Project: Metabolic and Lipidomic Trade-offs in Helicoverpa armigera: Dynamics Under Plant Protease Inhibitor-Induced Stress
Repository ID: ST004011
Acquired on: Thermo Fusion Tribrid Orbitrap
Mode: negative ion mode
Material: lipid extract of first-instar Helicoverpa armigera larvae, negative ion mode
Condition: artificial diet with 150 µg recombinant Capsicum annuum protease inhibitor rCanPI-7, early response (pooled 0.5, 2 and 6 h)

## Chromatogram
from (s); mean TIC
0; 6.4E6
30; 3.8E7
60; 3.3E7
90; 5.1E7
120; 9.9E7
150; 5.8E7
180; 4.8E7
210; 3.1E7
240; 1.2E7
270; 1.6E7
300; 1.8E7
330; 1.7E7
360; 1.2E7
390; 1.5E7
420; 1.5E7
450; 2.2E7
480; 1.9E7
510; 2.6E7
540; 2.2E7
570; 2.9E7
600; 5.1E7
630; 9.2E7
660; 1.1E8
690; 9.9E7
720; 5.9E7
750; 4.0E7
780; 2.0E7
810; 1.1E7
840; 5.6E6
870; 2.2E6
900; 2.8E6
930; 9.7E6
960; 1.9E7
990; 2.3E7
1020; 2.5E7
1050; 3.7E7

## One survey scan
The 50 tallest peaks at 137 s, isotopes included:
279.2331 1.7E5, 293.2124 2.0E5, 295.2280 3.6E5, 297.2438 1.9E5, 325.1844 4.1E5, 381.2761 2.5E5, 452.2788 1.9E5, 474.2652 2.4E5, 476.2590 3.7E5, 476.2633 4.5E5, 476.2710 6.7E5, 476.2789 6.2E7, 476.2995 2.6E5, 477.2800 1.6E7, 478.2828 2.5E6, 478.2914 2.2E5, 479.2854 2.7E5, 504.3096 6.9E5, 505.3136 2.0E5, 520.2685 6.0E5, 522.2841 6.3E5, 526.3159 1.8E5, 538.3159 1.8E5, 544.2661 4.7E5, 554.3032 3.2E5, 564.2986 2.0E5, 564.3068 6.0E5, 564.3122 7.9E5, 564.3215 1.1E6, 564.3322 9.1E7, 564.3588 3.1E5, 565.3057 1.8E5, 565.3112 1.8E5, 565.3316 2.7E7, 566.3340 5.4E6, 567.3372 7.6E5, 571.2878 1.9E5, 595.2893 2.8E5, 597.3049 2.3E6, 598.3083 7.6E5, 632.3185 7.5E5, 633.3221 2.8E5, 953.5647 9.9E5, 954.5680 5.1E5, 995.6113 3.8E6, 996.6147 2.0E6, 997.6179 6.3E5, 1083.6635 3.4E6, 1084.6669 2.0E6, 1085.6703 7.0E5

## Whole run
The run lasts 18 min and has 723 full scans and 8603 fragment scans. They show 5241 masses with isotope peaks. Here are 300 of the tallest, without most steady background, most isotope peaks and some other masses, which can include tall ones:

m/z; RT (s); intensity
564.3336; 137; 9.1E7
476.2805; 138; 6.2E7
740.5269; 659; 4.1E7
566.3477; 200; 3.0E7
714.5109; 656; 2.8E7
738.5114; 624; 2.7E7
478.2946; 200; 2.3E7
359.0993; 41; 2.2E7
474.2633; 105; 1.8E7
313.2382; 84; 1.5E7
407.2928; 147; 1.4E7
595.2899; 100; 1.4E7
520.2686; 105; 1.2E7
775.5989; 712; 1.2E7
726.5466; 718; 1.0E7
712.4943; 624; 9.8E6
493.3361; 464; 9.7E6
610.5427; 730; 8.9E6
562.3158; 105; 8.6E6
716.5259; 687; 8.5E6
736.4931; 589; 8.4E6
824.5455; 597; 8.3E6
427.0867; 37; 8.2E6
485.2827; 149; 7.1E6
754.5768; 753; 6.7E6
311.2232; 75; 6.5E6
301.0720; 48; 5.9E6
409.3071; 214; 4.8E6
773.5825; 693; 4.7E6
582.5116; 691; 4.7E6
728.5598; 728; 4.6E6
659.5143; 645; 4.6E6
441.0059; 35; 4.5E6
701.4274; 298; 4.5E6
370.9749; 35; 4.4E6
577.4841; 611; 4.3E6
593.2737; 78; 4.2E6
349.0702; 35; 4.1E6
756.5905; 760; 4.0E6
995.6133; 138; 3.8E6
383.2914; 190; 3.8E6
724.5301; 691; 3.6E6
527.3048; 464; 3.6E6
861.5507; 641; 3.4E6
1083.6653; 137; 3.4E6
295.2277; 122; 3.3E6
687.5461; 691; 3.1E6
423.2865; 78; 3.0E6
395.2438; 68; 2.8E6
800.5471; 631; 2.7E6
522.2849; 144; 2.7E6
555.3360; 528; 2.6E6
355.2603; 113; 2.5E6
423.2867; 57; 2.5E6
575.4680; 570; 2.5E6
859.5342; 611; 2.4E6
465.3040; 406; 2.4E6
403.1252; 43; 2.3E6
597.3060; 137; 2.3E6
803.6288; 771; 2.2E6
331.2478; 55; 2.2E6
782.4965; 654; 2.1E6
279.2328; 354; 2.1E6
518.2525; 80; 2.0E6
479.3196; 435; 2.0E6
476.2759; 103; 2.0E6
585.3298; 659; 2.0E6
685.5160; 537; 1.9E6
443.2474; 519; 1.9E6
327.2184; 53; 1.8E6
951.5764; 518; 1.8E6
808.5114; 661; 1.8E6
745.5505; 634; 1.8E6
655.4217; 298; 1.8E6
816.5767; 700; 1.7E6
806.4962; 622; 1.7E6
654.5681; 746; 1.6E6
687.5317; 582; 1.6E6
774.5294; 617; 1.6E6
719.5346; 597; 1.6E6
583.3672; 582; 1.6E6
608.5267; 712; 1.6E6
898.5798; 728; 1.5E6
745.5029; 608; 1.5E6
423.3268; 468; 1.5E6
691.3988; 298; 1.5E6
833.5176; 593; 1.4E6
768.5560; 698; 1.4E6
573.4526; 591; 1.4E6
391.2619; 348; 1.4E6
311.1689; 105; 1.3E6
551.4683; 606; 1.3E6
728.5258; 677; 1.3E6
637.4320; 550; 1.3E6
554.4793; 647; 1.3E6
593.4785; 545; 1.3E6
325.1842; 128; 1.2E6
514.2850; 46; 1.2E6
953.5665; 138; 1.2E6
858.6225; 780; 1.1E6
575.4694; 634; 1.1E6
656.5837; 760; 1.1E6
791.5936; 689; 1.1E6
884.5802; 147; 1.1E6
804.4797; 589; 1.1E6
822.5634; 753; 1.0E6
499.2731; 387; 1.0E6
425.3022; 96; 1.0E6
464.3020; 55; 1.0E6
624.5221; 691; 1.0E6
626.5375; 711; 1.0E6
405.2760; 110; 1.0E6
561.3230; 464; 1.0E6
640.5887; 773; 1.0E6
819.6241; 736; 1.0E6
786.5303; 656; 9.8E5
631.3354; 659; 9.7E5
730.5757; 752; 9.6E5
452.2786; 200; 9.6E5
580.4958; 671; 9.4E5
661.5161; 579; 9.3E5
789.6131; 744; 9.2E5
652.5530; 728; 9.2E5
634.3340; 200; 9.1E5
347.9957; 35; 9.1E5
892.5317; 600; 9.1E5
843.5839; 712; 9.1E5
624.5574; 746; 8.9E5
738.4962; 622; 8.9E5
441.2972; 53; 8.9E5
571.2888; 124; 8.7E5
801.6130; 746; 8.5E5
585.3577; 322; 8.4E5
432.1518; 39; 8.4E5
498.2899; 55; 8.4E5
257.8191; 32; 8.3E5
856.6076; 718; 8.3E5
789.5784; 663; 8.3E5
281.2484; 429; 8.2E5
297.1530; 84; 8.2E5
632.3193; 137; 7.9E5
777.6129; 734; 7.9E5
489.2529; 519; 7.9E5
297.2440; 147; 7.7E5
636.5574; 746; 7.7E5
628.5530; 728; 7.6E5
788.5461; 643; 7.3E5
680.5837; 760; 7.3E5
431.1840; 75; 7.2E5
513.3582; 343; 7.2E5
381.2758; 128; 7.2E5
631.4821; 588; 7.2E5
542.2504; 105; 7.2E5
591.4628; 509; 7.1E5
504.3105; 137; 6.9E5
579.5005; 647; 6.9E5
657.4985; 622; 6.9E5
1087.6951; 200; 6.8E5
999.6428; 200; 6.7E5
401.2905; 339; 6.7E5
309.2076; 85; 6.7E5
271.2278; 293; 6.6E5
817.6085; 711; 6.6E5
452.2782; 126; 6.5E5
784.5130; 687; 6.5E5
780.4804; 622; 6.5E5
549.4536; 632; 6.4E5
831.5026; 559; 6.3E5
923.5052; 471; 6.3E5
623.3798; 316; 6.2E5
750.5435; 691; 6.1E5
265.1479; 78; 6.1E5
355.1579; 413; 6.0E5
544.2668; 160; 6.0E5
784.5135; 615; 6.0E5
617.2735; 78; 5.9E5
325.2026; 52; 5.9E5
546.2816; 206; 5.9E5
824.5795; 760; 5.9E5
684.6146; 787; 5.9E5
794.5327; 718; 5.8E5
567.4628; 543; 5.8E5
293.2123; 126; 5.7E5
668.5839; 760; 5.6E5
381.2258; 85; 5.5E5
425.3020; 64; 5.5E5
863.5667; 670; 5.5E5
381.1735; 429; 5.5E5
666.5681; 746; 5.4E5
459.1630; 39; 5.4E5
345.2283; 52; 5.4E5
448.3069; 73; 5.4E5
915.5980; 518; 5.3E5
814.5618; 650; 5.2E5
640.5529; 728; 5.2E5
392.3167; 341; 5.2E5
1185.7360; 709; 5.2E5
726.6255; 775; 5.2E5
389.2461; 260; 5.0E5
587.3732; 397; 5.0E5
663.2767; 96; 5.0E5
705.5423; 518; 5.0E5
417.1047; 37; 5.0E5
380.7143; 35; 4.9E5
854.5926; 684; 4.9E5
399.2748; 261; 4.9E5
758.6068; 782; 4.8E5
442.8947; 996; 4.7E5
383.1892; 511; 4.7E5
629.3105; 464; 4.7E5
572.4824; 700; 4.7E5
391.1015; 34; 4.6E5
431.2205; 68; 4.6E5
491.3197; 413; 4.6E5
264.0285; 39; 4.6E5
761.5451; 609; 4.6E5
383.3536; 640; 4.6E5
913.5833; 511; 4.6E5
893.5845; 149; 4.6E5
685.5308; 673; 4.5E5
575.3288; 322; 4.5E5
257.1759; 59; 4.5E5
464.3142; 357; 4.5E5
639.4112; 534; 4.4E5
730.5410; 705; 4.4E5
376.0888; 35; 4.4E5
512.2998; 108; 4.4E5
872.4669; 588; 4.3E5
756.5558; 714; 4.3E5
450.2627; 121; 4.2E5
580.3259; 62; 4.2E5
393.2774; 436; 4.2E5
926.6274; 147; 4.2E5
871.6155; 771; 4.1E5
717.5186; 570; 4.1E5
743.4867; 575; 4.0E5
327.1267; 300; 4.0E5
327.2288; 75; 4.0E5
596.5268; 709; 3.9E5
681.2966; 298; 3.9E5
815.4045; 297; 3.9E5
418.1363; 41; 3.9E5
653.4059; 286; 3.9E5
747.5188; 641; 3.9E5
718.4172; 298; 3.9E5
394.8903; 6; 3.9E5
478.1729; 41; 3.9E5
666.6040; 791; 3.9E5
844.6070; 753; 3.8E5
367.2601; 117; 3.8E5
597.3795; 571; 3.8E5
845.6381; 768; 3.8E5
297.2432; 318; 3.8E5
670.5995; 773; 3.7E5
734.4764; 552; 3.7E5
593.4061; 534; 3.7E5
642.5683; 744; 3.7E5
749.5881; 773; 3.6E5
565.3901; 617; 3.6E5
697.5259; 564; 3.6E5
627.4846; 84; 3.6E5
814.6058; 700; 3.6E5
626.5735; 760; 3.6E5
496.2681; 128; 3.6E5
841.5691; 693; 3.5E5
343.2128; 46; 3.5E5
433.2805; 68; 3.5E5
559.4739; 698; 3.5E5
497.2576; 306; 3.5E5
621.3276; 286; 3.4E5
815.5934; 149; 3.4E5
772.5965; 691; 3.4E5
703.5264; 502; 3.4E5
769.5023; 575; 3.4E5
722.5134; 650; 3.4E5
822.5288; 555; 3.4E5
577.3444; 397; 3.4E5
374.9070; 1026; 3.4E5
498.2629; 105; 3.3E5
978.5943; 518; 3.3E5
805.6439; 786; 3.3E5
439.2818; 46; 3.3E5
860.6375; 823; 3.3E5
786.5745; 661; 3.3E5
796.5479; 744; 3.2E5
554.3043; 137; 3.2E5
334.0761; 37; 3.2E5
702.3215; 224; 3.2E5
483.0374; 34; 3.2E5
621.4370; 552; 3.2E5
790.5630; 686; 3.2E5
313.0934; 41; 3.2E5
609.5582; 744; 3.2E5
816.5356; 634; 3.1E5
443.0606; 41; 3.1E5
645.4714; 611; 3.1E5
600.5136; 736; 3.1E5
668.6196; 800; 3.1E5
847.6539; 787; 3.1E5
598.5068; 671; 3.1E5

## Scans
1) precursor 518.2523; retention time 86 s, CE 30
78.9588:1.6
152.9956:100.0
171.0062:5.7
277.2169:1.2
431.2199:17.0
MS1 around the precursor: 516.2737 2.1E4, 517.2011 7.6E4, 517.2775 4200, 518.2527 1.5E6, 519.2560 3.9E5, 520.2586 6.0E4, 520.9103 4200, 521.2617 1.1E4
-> Lipid LPS 18:3 (C24H42NO9P, [M-H]-); chains and positions are not fixed. Estimated probability 0.96.
Peak assignments:
  431.2199 = C21H36O7P- loss of C3H5NO2
  171.0062 = C3H8O6P-
  152.9956 = C3H6O5P-

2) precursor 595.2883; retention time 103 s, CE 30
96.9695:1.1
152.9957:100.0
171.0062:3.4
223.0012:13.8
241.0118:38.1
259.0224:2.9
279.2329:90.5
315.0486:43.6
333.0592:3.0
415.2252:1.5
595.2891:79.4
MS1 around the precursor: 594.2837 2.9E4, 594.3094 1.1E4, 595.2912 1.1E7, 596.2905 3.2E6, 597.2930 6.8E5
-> LPI 18:2, C27H49O12P, [M-H]-; lysophosphatidylinositol by its class-specific fragments.
Peak assignments:
  595.2891 = C27H48O12P- precursor
  315.0486 = C9H16O10P-
  279.2329 = C18H31O2-
  241.0118 = C6H10O8P-
  223.0012 = C6H8O7P-
  152.9957 = C3H6O5P-

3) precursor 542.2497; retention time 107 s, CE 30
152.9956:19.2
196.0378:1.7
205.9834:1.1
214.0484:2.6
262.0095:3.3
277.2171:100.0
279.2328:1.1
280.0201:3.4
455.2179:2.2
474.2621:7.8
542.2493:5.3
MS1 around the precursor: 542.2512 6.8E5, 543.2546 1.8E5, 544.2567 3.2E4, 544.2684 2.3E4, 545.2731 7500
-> Probably LPE 18:3, C23H42NO7P, as [M-H+HCOONa]-. Another ion of the same compound would help confirm this. Estimated probability 0.81.
Peak assignments:
  542.2493 = C24H42NNaO9P- precursor
  277.2171 = C18H29O2-

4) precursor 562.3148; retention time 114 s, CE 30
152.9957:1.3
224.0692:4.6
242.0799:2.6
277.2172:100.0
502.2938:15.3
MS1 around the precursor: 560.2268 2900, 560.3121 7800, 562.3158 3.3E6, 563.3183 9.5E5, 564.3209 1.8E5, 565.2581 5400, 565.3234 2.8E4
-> lysophosphatidylcholine; LPC 18:3; C26H48NO7P; [M+HCOO]-. The chain is known only by its carbons and double bonds.
Peak assignments:
  502.2938 = C25H45NO7P- loss of C2H4O2
  277.2172 = C18H29O2-
  224.0692 = C7H15NO5P-

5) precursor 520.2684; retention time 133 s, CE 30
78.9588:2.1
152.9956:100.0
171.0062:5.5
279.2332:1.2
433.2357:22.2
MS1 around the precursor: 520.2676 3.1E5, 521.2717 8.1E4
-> This mass peaks at the same time as that of scan 3, and the two masses fit one molecule, C23H42NO7P, as [M-H+HCOONa]- there and [M+HCOO]- here. From this scan alone: [M-H]- of LPS 18:2, C24H44NO9P; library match, given at the level the spectrum supports. Double-bond position and branching are not determined. (lysophosphatidylserine).
Peak assignments:
  433.2357 = C21H38O7P- loss of C3H5NO2
  279.2332 = C18H31O2-
  171.0062 = C3H8O6P-
  152.9956 = C3H6O5P-
  78.9588 = O3P-

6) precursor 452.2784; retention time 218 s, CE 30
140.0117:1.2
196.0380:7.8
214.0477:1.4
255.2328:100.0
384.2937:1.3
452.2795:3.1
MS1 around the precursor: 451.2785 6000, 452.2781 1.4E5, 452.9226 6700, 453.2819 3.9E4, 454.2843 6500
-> [M-H]- of LPE 16:0, C21H44NO7P (rule-based lipid annotation).
Peak assignments:
  452.2795 = C21H43NO7P- precursor
  255.2328 = C16H31O2-
  196.0380 = C5H11NO5P-

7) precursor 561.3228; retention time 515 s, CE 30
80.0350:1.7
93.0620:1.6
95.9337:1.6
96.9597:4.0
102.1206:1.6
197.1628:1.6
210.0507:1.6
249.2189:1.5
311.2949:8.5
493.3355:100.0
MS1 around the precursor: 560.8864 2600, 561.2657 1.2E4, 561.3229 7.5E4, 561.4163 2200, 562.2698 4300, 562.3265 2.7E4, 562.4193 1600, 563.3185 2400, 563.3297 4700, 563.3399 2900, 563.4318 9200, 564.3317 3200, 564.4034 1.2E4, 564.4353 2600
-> Tentatively beta-Sitosteryl sulfate, CCC(CCC(C)C1CCC2C3CC=C4CC(OS(=O)(=O)O)CCC4(C)C3CCC12C)C(C)C or a related isomer (C29H50O4S, [M-H+HCOONa]-). Another ion of the same compound would help confirm this. Estimated probability 0.66.
Peak assignments:
  311.2949 = C20H39O2-

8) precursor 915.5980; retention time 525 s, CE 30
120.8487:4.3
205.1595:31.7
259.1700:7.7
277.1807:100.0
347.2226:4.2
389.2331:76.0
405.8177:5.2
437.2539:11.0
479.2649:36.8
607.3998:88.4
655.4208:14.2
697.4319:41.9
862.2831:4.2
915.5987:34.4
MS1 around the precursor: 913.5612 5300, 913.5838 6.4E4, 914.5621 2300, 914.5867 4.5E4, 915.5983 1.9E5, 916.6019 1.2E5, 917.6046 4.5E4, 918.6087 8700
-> [M-H]- of C56H84O10; best candidate, uncertain: CC(C)(C)c1cc(CCC(=O)OCC(CO)(COC(=O)CCc2cc(C(C)(C)C)c(O)c(C(C)(C)C)c2)COC(=O)CCc2cc(C(C)(C)C)c(O)c(C(C)(C)C)c2)cc(C(C)(C)C)c1O. Estimated probability 0.62.
Peak assignments:
  915.5987 = C56H83O10- precursor
  697.4319 = C41H61O9-
  655.4208 = C39H59O8-
  607.3998 = C38H55O6-
  479.2649 = C26H39O8-
  437.2539 = C24H37O7-
  389.2331 = C23H33O5-
  347.2226 = C21H31O4-
  277.1807 = C17H25O3-
  259.1700 = C17H23O2-
  205.1595 = C14H21O-
Candidates for C56H84O10 [M-H]-, with the chance of each:
  CC(C)(C)c1cc(CCC(=O)OCC(CO)(COC(=O)CCc2cc(C(C)(C)C)c(O)c(C(C)(C)C)c2)COC(=O)CCc2cc(C(C)(C)C)c(O)c(C(C)(C)C)c2)cc(C(C)(C)C)c1O: 0.62
  something else: 0.38

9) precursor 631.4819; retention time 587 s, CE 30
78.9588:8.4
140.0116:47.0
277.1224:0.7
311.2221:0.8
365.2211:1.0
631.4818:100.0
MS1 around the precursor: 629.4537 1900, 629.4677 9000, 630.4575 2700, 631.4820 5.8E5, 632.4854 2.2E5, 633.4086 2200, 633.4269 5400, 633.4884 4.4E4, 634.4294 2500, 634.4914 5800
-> Lipid PE-Cer 32:1;O2 (C34H69N2O6P, [M-H]-); chains and positions are not fixed. Estimated probability 0.93.
Peak assignments:
  631.4818 = C34H68N2O6P- precursor
  140.0116 = C2H7NO4P-
  78.9588 = O3P-

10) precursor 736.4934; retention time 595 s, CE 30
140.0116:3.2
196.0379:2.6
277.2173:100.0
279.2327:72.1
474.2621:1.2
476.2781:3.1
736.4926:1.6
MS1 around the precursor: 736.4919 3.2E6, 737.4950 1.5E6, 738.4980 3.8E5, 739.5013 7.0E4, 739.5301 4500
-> The fragments point to phosphatidylethanolamine: PE 18:2_18:3, C41H72NO8P, [M-H]-.
Peak assignments:
  736.4926 = C41H71NO8P- precursor
  279.2327 = C18H31O2-
  277.2173 = C18H29O2-

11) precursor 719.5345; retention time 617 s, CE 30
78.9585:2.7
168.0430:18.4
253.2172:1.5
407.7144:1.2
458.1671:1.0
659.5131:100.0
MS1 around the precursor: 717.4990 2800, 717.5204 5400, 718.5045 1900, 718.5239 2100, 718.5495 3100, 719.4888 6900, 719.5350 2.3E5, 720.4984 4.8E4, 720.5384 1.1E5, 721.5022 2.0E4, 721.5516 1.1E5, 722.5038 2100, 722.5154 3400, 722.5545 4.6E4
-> SM 32:1;O2, C37H75N2O6P, [M+HCOO]-; sphingomyelin by its class-specific fragments.
Peak assignments:
  659.5131 = C36H72N2O6P- loss of C2H4O2
  168.0430 = C4H11NO4P-

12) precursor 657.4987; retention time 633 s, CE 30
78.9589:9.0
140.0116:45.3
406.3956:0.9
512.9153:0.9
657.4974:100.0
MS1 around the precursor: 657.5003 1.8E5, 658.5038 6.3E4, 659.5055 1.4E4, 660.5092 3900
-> Probably PE-Cer 34:2;O2, C36H71N2O6P, as [M-H]-. Estimated probability 0.81.
Peak assignments:
  657.4974 = C36H70N2O6P- precursor
  140.0116 = C2H7NO4P-
  78.9589 = O3P-

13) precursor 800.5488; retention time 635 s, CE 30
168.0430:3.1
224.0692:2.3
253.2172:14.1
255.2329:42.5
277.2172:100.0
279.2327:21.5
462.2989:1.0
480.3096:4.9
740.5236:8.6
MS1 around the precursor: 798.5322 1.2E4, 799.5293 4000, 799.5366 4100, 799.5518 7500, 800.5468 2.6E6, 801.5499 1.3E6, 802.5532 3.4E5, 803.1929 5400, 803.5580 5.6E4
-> The fragments point to phosphatidylcholine: PC 16:0_18:3, C42H78NO8P, [M+HCOO]-. Chain lengths come from the fragments; sn-positions and double-bond positions are open.
Peak assignments:
  740.5236 = C41H75NO8P- loss of C2H4O2
  480.3096 = C23H47NO7P-
  279.2327 = C18H31O2-
  277.2172 = C18H29O2-
  255.2329 = C16H31O2-
  253.2172 = C16H29O2-

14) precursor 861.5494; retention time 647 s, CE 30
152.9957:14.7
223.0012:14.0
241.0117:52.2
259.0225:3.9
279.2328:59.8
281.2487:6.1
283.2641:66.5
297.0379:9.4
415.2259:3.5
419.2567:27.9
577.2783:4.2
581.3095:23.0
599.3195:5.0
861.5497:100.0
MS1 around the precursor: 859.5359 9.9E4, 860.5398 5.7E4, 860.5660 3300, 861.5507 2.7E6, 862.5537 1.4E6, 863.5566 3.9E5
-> phosphatidylinositol; PI 18:0_18:2; C45H83O13P; [M-H]-.
Peak assignments:
  861.5497 = C45H82O13P- precursor
  599.3195 = C27H52O12P-
  581.3095 = C27H50O11P-
  577.2783 = C27H46O11P-
  419.2567 = C21H40O6P-
  297.0379 = C9H14O9P-
  283.2641 = C18H35O2-
  281.2487 = C18H33O2-
  279.2328 = C18H31O2-
  259.0225 = C6H12O9P-
  241.0117 = C6H10O8P-
  223.0012 = C6H8O7P-
  152.9957 = C3H6O5P-

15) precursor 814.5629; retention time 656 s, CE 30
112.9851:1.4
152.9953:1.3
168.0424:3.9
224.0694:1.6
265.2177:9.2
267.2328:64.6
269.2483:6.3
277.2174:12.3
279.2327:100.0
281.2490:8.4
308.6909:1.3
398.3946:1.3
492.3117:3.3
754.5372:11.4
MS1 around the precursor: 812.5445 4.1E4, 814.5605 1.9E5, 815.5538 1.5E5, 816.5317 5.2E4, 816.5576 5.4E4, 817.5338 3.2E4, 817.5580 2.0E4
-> Level 3: PC 17:1_18:2 | C43H80NO8P | [M+HCOO]-.
Peak assignments:
  754.5372 = C42H77NO8P- loss of C2H4O2
  281.2490 = C18H33O2-
  279.2327 = C18H31O2-
  277.2174 = C18H29O2-
  269.2483 = C17H33O2-
  267.2328 = C17H31O2-
  265.2177 = C17H29O2-

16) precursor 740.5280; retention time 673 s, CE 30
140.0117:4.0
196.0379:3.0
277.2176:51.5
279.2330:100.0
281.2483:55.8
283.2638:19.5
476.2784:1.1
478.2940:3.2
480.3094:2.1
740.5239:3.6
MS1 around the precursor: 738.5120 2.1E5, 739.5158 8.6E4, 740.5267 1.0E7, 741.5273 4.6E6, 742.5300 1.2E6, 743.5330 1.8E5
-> Fragments are those of a phosphatidylethanolamine. Mass fits PE 36:3, C41H76NO8P, as [M-H]-.
Peak assignments:
  740.5239 = C41H75NO8P- precursor
  283.2638 = C18H35O2-
  281.2483 = C18H33O2-
  279.2330 = C18H31O2-
  277.2176 = C18H29O2-
  140.0117 = C2H7NO4P-

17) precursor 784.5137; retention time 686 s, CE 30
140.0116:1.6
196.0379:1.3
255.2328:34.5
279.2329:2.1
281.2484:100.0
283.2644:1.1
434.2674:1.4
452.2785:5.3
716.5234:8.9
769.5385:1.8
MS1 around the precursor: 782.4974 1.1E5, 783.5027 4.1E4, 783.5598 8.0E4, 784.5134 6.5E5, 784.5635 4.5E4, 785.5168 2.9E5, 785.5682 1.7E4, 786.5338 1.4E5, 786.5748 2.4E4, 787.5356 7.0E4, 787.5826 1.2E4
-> Probably PE 34:1, C39H76NO8P, as [M-H+HCOONa]-. Another ion of the same compound would help confirm this. Estimated probability 0.82.
Peak assignments:
  452.2785 = C21H43NO7P-
  281.2484 = C18H33O2-
  255.2328 = C16H31O2-

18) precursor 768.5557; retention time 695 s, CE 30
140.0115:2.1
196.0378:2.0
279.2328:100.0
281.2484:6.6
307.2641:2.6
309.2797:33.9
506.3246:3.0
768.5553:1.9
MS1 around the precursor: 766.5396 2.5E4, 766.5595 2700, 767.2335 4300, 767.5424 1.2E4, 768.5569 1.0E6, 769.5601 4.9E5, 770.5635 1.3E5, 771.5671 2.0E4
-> phosphatidylethanolamine; PE 18:2_20:1; C43H80NO8P; [M-H]-.
Peak assignments:
  768.5553 = C43H79NO8P- precursor
  309.2797 = C20H37O2-
  281.2484 = C18H33O2-
  279.2328 = C18H31O2-

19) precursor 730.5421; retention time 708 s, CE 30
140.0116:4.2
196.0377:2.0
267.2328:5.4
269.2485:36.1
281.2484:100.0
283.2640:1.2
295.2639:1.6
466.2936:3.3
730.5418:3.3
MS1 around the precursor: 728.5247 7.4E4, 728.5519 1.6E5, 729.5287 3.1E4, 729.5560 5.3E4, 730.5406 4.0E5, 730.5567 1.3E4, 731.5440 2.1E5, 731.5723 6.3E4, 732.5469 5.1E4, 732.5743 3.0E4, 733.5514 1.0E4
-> [M-H]- of PE 17:0_18:1, C40H78NO8P (rule-based lipid annotation).
Peak assignments:
  730.5418 = C40H77NO8P- precursor
  281.2484 = C18H33O2-
  269.2485 = C17H33O2-
  267.2328 = C17H31O2-
  140.0116 = C2H7NO4P-

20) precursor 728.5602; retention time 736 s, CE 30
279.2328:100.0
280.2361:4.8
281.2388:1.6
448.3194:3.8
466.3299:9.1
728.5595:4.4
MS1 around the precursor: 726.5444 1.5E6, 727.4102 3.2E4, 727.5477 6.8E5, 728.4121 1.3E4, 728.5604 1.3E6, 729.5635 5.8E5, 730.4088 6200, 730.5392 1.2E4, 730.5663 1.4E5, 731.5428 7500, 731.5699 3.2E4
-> Lipid PE O-36:2 (C41H80NO7P, [M-H]-), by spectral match.
Peak assignments:
  728.5595 = C41H79NO7P- precursor
  466.3299 = C23H49NO6P-
  448.3194 = C23H47NO5P-
  279.2328 = C18H31O2-

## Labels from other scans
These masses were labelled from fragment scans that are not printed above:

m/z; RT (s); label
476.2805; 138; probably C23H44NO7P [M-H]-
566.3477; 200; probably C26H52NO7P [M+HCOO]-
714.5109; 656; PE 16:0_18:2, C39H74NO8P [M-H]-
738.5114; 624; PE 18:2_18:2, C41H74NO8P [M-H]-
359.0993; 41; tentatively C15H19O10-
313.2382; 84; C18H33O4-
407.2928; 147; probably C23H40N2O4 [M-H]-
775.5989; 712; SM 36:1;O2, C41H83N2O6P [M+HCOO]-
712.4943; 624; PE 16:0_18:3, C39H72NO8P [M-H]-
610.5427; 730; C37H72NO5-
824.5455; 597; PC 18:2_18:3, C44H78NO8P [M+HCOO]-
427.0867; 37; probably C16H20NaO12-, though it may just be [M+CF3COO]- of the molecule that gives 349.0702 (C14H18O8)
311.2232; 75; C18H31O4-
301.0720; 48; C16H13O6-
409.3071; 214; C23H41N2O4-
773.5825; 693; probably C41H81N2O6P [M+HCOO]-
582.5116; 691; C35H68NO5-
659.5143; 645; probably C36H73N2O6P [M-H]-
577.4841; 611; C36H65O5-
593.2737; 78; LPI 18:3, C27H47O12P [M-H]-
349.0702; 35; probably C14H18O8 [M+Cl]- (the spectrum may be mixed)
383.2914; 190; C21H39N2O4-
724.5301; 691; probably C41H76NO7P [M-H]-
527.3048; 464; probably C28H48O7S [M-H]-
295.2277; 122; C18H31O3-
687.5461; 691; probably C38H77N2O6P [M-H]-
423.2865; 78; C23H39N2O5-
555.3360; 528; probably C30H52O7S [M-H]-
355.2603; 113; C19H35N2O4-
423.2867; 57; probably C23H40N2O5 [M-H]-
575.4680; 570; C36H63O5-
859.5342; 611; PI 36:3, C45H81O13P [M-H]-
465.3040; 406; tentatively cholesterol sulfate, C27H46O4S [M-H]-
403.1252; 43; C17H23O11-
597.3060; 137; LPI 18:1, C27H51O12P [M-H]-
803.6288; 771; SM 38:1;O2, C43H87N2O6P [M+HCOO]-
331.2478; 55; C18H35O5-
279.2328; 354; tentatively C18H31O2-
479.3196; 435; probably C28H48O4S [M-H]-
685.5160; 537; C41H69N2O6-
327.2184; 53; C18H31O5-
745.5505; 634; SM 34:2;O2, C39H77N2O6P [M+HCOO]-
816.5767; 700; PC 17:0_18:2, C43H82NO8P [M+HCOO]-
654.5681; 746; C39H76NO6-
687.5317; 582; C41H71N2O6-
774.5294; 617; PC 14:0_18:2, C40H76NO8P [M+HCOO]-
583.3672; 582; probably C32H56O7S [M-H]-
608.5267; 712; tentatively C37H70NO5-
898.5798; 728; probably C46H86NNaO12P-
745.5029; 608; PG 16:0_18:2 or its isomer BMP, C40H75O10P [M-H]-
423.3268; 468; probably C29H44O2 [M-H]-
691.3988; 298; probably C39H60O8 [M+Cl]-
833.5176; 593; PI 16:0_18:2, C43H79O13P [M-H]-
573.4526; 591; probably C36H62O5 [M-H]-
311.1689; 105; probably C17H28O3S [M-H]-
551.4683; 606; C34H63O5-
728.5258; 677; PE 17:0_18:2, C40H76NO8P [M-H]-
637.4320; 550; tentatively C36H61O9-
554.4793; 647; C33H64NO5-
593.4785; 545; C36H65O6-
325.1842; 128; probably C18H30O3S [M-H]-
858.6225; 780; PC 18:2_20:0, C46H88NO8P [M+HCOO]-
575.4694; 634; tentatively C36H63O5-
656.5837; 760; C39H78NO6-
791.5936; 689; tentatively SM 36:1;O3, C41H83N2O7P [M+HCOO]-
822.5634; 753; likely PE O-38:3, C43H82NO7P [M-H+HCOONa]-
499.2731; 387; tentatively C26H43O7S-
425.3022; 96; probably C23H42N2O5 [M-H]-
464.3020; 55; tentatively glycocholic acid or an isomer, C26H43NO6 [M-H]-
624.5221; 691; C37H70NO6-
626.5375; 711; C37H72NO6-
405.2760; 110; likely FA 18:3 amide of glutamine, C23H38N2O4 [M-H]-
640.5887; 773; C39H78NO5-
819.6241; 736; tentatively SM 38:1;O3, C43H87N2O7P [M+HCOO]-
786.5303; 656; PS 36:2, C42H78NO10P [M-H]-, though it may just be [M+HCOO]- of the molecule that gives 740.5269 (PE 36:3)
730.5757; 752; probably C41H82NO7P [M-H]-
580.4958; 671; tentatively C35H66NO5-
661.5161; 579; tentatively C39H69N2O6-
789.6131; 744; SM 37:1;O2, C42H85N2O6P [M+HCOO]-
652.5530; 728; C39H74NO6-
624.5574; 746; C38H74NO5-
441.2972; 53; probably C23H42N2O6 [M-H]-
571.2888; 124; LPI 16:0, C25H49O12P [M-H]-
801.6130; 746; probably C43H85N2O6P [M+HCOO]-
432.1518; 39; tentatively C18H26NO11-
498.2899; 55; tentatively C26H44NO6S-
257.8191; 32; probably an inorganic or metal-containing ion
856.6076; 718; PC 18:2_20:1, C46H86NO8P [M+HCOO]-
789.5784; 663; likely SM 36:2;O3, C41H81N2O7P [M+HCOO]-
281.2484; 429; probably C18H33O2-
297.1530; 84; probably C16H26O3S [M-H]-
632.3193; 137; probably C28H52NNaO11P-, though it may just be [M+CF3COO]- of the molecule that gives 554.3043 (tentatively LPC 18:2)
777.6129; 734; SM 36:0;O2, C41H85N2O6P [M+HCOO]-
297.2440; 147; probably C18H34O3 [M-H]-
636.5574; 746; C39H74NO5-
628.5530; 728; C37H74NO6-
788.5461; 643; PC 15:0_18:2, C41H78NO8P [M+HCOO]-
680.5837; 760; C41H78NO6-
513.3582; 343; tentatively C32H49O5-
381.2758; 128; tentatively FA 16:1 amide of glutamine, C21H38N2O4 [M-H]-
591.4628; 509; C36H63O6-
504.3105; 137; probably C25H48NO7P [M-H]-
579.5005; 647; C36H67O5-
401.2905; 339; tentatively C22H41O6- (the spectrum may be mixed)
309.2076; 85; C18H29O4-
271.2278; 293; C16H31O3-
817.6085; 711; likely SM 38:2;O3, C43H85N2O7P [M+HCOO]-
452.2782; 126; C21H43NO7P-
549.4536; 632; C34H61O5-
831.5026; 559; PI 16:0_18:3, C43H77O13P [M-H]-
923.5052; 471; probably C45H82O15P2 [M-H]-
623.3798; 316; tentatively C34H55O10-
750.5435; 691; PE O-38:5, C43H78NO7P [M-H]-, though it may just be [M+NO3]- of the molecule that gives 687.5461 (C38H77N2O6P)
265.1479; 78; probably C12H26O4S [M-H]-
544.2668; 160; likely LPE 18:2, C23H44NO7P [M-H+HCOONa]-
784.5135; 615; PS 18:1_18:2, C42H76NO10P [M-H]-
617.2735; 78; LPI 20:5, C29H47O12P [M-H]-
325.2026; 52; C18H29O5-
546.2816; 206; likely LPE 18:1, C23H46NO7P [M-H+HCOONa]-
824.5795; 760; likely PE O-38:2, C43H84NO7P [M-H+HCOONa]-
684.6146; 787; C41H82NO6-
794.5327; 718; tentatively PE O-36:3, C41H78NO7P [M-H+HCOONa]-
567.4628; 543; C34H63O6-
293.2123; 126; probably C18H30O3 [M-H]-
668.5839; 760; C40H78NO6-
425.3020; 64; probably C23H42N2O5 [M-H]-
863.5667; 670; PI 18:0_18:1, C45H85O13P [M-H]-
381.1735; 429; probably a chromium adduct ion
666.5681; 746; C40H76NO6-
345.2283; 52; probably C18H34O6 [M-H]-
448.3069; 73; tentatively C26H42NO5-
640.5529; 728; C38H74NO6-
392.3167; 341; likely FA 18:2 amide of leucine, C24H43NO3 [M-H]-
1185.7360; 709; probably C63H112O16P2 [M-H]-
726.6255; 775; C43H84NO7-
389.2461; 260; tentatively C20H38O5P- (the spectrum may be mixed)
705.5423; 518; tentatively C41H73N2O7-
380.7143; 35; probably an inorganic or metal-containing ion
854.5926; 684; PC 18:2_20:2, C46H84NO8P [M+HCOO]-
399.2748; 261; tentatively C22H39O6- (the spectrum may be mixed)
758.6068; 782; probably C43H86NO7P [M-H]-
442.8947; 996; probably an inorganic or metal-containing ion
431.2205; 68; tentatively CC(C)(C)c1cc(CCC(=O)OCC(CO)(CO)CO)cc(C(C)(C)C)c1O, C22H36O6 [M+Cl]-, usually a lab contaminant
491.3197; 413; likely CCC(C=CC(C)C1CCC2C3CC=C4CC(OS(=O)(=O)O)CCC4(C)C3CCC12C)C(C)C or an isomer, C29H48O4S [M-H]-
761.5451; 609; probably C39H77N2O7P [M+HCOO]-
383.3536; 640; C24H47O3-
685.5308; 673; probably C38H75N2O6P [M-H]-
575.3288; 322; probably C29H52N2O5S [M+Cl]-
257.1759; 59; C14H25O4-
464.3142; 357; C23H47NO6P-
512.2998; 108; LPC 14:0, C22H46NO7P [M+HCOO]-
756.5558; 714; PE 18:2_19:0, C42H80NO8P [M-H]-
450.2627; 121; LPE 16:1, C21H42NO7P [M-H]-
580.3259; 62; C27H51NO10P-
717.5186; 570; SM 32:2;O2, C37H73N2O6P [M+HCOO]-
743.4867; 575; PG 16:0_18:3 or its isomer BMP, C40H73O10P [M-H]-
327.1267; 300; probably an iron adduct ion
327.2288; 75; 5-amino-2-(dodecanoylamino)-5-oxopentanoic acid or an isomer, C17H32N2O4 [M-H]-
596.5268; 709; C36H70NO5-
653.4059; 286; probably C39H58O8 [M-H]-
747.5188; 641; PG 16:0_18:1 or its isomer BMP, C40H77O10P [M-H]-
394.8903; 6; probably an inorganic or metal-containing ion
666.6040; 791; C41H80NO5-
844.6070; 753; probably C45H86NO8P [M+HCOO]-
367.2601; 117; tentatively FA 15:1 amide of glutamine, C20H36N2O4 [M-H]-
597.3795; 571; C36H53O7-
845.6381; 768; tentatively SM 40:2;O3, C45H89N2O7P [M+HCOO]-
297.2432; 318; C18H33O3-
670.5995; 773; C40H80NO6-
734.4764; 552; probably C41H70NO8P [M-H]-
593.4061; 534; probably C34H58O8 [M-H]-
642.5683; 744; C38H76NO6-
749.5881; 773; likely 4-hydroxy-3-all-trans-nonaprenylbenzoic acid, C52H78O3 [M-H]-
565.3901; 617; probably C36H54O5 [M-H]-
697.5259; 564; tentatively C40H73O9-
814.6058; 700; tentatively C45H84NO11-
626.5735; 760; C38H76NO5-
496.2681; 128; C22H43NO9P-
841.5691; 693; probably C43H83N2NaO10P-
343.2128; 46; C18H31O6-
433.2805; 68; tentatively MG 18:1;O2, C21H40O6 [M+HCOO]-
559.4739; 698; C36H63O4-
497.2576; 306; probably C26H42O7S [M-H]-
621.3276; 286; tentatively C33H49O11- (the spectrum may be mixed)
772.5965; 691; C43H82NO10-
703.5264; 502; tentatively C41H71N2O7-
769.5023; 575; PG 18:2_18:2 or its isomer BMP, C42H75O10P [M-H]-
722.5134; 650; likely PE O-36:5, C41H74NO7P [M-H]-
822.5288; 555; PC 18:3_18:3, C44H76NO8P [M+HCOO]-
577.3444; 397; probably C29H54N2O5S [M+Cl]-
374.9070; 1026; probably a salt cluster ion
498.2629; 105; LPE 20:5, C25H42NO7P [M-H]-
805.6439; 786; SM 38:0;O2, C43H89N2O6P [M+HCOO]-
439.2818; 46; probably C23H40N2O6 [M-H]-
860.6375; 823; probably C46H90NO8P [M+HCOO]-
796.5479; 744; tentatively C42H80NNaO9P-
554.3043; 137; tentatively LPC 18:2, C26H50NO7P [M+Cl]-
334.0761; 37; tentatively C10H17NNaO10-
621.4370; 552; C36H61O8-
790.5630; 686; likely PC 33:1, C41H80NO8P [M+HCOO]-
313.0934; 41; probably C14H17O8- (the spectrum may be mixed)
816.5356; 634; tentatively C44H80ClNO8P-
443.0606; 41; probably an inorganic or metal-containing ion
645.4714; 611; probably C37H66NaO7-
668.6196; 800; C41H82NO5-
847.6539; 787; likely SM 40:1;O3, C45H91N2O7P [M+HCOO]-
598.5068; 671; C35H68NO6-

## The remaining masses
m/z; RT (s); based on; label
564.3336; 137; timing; probably [M+HCOO]- of the molecule that gives 554.3043 (tentatively LPC 18:2)
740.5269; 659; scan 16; PE 36:3, C41H76NO8P [M-H]-
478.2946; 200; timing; probably [M-H]- of the molecule that gives 546.2816 (likely LPE 18:1)
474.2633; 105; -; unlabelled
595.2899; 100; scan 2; LPI 18:2, C27H49O12P [M-H]-
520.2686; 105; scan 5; putatively LPS 18:2, C24H44NO9P [M-H]-
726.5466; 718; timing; probably [M-H]- of the molecule that gives 794.5327 (tentatively PE O-36:3)
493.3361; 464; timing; probably [M-H]- of the molecule that gives 561.3230 (tentatively beta-Sitosteryl sulfate or an isomer)
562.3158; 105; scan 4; LPC 18:3, C26H48NO7P [M+HCOO]-
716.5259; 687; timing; probably [M-H]- of the molecule that gives 784.5130 (likely PE 34:1)
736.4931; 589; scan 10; PE 18:2_18:3, C41H72NO8P [M-H]-
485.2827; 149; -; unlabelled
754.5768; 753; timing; probably [M-H]- of the molecule that gives 822.5634 (likely PE O-38:3)
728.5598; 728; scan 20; putatively PE O-36:2, C41H80NO7P [M-H]-
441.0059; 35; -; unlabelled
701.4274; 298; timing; probably [M+HCOO]- of the molecule that gives 691.3988 (C39H60O8)
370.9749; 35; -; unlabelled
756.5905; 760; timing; probably [M-H]- of the molecule that gives 824.5795 (likely PE O-38:2)
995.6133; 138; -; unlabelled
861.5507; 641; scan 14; PI 18:0_18:2, C45H83O13P [M-H]-
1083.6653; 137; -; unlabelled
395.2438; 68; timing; probably [M-H]- of the molecule that gives 431.2205 (C22H36O6), usually a lab contaminant
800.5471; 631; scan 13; PC 16:0_18:3, C42H78NO8P [M+HCOO]-
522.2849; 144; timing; probably [M+HCOO]- of the molecule that gives 476.2805 (C23H44NO7P)
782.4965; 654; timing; probably [M-H+HCOONa]- of the molecule that gives 714.5109 (PE 16:0_18:2)
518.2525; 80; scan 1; LPS 18:3, C24H42NO9P [M-H]-
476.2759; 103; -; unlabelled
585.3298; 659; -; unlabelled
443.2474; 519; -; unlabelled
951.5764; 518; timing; probably [M+Cl]- of the molecule that gives 915.5980 (C56H84O10), usually a lab contaminant
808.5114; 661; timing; probably [M-H+HCOONa]- of the molecule that gives 740.5269 (PE 36:3)
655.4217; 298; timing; probably [M-H]- of the molecule that gives 691.3988 (C39H60O8)
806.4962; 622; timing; probably [M-H+HCOONa]- of the molecule that gives 738.5114 (PE 18:2_18:2)
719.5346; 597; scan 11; SM 32:1;O2, C37H75N2O6P [M+HCOO]-
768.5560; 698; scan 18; PE 18:2_20:1, C43H80NO8P [M-H]-
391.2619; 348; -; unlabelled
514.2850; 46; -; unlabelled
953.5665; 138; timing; probably [2M-H]- of the molecule that gives 476.2805 (C23H44NO7P)
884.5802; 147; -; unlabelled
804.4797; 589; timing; probably [M-H+HCOONa]- of the molecule that gives 736.4931 (PE 18:2_18:3)
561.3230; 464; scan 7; tentatively beta-Sitosteryl sulfate or an isomer, C29H50O4S [M-H+HCOONa]-
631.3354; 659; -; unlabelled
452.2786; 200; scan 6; LPE 16:0, C21H44NO7P [M-H]-
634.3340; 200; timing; probably [M+HCOO+HCOONa]- of the molecule that gives 566.3477 (C26H52NO7P)
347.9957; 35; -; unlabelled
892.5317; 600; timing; probably [M+HCOO+HCOONa]- of the molecule that gives 824.5455 (PC 18:2_18:3)
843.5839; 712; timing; probably [M+HCOO+HCOONa]- of the molecule that gives 775.5989 (SM 36:1;O2)
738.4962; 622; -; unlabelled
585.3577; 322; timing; probably [M+HCOO]- of the molecule that gives 575.3288 (C29H52N2O5S)
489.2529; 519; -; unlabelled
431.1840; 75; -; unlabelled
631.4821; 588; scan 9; PE-Cer 32:1;O2, C34H69N2O6P [M-H]-
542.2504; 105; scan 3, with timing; likely LPE 18:3, C23H42NO7P [M-H+HCOONa]-, though it may just be [M+Na-2H]- of the molecule that gives 520.2686 (putatively LPS 18:2)
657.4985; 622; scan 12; likely PE-Cer 34:2;O2, C36H71N2O6P [M-H]-
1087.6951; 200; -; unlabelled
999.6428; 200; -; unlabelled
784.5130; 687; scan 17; likely PE 34:1, C39H76NO8P [M-H+HCOONa]-
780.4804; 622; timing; probably [M-H+HCOONa]- of the molecule that gives 712.4943 (PE 16:0_18:3)
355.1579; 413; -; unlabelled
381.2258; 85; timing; probably [M-H+HCOONa]- of the molecule that gives 313.2382 (C18H34O4)
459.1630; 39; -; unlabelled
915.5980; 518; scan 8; tentatively CC(C)(C)c1cc(CCC(=O)OCC(CO)(COC(=O)CCc2cc(C(C)(C)C)c(O)c(C(C)(C)C)c2)COC(=O)CCc2cc(C(C)(C)C)c(O)c(C(C)(C)C)c2)cc(C(C)(C)C)c1O, C56H84O10 [M-H]-, usually a lab contaminant
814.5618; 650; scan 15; PC 17:1_18:2, C43H80NO8P [M+HCOO]-
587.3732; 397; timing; probably [M+HCOO]- of the molecule that gives 577.3444 (C29H54N2O5S)
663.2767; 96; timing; probably [M-H+HCOONa]- of the molecule that gives 595.2899 (LPI 18:2)
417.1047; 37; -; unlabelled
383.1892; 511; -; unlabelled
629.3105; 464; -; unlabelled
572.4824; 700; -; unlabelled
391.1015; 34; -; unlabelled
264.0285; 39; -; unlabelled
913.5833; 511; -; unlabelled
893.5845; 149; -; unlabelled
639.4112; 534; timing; probably [M+HCOO]- of the molecule that gives 593.4061 (C34H58O8)
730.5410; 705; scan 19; PE 17:0_18:1, C40H78NO8P [M-H]-
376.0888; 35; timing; probably [M+NO3]- of the molecule that gives 349.0702 (C14H18O8)
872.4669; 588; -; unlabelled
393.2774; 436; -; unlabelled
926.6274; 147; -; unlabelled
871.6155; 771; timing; probably [M+HCOO+HCOONa]- of the molecule that gives 803.6288 (SM 38:1;O2)
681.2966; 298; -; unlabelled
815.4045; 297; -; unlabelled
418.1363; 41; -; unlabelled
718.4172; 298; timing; probably [M+NO3]- of the molecule that gives 691.3988 (C39H60O8)
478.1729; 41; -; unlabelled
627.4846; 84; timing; probably [2M-H]- of the molecule that gives 313.2382 (C18H34O4)
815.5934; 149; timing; probably [2M-H]- of the molecule that gives 407.2928 (C23H40N2O4)
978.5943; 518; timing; probably [M+NO3]- of the molecule that gives 915.5980 (C56H84O10), usually a lab contaminant
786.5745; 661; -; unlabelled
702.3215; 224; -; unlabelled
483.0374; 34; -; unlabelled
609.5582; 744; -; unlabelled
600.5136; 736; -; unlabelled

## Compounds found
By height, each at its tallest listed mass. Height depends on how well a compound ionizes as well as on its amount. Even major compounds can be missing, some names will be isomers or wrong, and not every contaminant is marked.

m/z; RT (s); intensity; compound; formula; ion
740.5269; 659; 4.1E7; PE 36:3; C41H76NO8P; [M-H]-
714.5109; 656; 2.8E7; PE 16:0_18:2; C39H74NO8P; [M-H]-
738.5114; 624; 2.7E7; PE 18:2_18:2; C41H74NO8P; [M-H]-
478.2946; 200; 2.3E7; likely LPE 18:1; C23H46NO7P; probably [M-H]-
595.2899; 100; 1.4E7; LPI 18:2; C27H49O12P; [M-H]-
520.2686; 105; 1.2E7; putatively LPS 18:2; C24H44NO9P; [M-H]-
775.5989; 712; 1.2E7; SM 36:1;O2; C41H83N2O6P; [M+HCOO]-
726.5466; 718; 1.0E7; tentatively PE O-36:3; C41H78NO7P; probably [M-H]-
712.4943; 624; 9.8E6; PE 16:0_18:3; C39H72NO8P; [M-H]-
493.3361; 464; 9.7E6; tentatively beta-Sitosteryl sulfate or an isomer; C29H50O4S; probably [M-H]-
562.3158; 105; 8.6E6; LPC 18:3; C26H48NO7P; [M+HCOO]-
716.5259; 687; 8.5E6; likely PE 34:1; C39H76NO8P; probably [M-H]-
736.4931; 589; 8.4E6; PE 18:2_18:3; C41H72NO8P; [M-H]-
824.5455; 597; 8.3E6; PC 18:2_18:3; C44H78NO8P; [M+HCOO]-
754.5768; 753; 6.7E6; likely PE O-38:3; C43H82NO7P; probably [M-H]-
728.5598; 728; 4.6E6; putatively PE O-36:2; C41H80NO7P; [M-H]-
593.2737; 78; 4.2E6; LPI 18:3; C27H47O12P; [M-H]-
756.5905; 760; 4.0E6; likely PE O-38:2; C43H84NO7P; probably [M-H]-
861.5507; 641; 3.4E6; PI 18:0_18:2; C45H83O13P; [M-H]-
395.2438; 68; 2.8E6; tentatively CC(C)(C)c1cc(CCC(=O)OCC(CO)(CO)CO)cc(C(C)(C)C)c1O, usually a lab contaminant; C22H36O6; probably [M-H]-
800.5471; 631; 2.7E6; PC 16:0_18:3; C42H78NO8P; [M+HCOO]-
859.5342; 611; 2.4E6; PI 36:3; C45H81O13P; [M-H]-
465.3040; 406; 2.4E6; tentatively cholesterol sulfate; C27H46O4S; [M-H]-
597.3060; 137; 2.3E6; LPI 18:1; C27H51O12P; [M-H]-
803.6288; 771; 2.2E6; SM 38:1;O2; C43H87N2O6P; [M+HCOO]-
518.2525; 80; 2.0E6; LPS 18:3; C24H42NO9P; [M-H]-
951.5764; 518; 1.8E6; tentatively CC(C)(C)c1cc(CCC(=O)OCC(CO)(COC(=O)CCc2cc(C(C)(C)C)c(O)c(C(C)(C)C)c2)COC(=O)CCc2cc(C(C)(C)C)c(O)c(C(C)(C)C)c2)cc(C(C)(C)C)c1O, usually a lab contaminant; C56H84O10; probably [M+Cl]-
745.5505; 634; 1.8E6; SM 34:2;O2; C39H77N2O6P; [M+HCOO]-
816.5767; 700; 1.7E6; PC 17:0_18:2; C43H82NO8P; [M+HCOO]-
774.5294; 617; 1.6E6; PC 14:0_18:2; C40H76NO8P; [M+HCOO]-
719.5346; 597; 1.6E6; SM 32:1;O2; C37H75N2O6P; [M+HCOO]-
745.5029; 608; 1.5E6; PG 16:0_18:2 or its isomer BMP; C40H75O10P; [M-H]-
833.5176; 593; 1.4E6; PI 16:0_18:2; C43H79O13P; [M-H]-
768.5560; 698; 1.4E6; PE 18:2_20:1; C43H80NO8P; [M-H]-
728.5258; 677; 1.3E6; PE 17:0_18:2; C40H76NO8P; [M-H]-
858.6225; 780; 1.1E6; PC 18:2_20:0; C46H88NO8P; [M+HCOO]-
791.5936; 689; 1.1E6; tentatively SM 36:1;O3; C41H83N2O7P; [M+HCOO]-
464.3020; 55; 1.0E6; tentatively glycocholic acid or an isomer; C26H43NO6; [M-H]-
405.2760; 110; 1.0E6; likely FA 18:3 amide of glutamine; C23H38N2O4; [M-H]-
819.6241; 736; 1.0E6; tentatively SM 38:1;O3; C43H87N2O7P; [M+HCOO]-
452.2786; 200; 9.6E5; LPE 16:0; C21H44NO7P; [M-H]-
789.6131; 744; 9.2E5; SM 37:1;O2; C42H85N2O6P; [M+HCOO]-
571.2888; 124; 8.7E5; LPI 16:0; C25H49O12P; [M-H]-
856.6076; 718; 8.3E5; PC 18:2_20:1; C46H86NO8P; [M+HCOO]-
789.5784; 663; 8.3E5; likely SM 36:2;O3; C41H81N2O7P; [M+HCOO]-
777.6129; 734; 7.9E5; SM 36:0;O2; C41H85N2O6P; [M+HCOO]-
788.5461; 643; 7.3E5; PC 15:0_18:2; C41H78NO8P; [M+HCOO]-
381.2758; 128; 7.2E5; tentatively FA 16:1 amide of glutamine; C21H38N2O4; [M-H]-
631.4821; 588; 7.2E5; PE-Cer 32:1;O2; C34H69N2O6P; [M-H]-
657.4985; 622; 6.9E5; likely PE-Cer 34:2;O2; C36H71N2O6P; [M-H]-
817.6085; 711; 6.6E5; likely SM 38:2;O3; C43H85N2O7P; [M+HCOO]-
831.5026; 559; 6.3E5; PI 16:0_18:3; C43H77O13P; [M-H]-
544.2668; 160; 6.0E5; likely LPE 18:2; C23H44NO7P; [M-H+HCOONa]-
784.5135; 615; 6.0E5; PS 18:1_18:2; C42H76NO10P; [M-H]-
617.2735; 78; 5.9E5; LPI 20:5; C29H47O12P; [M-H]-
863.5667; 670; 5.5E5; PI 18:0_18:1; C45H85O13P; [M-H]-
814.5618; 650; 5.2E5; PC 17:1_18:2; C43H80NO8P; [M+HCOO]-
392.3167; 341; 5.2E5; likely FA 18:2 amide of leucine; C24H43NO3; [M-H]-
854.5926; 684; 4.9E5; PC 18:2_20:2; C46H84NO8P; [M+HCOO]-
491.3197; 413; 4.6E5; likely CCC(C=CC(C)C1CCC2C3CC=C4CC(OS(=O)(=O)O)CCC4(C)C3CCC12C)C(C)C or an isomer; C29H48O4S; [M-H]-
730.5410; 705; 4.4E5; PE 17:0_18:1; C40H78NO8P; [M-H]-
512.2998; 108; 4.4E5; LPC 14:0; C22H46NO7P; [M+HCOO]-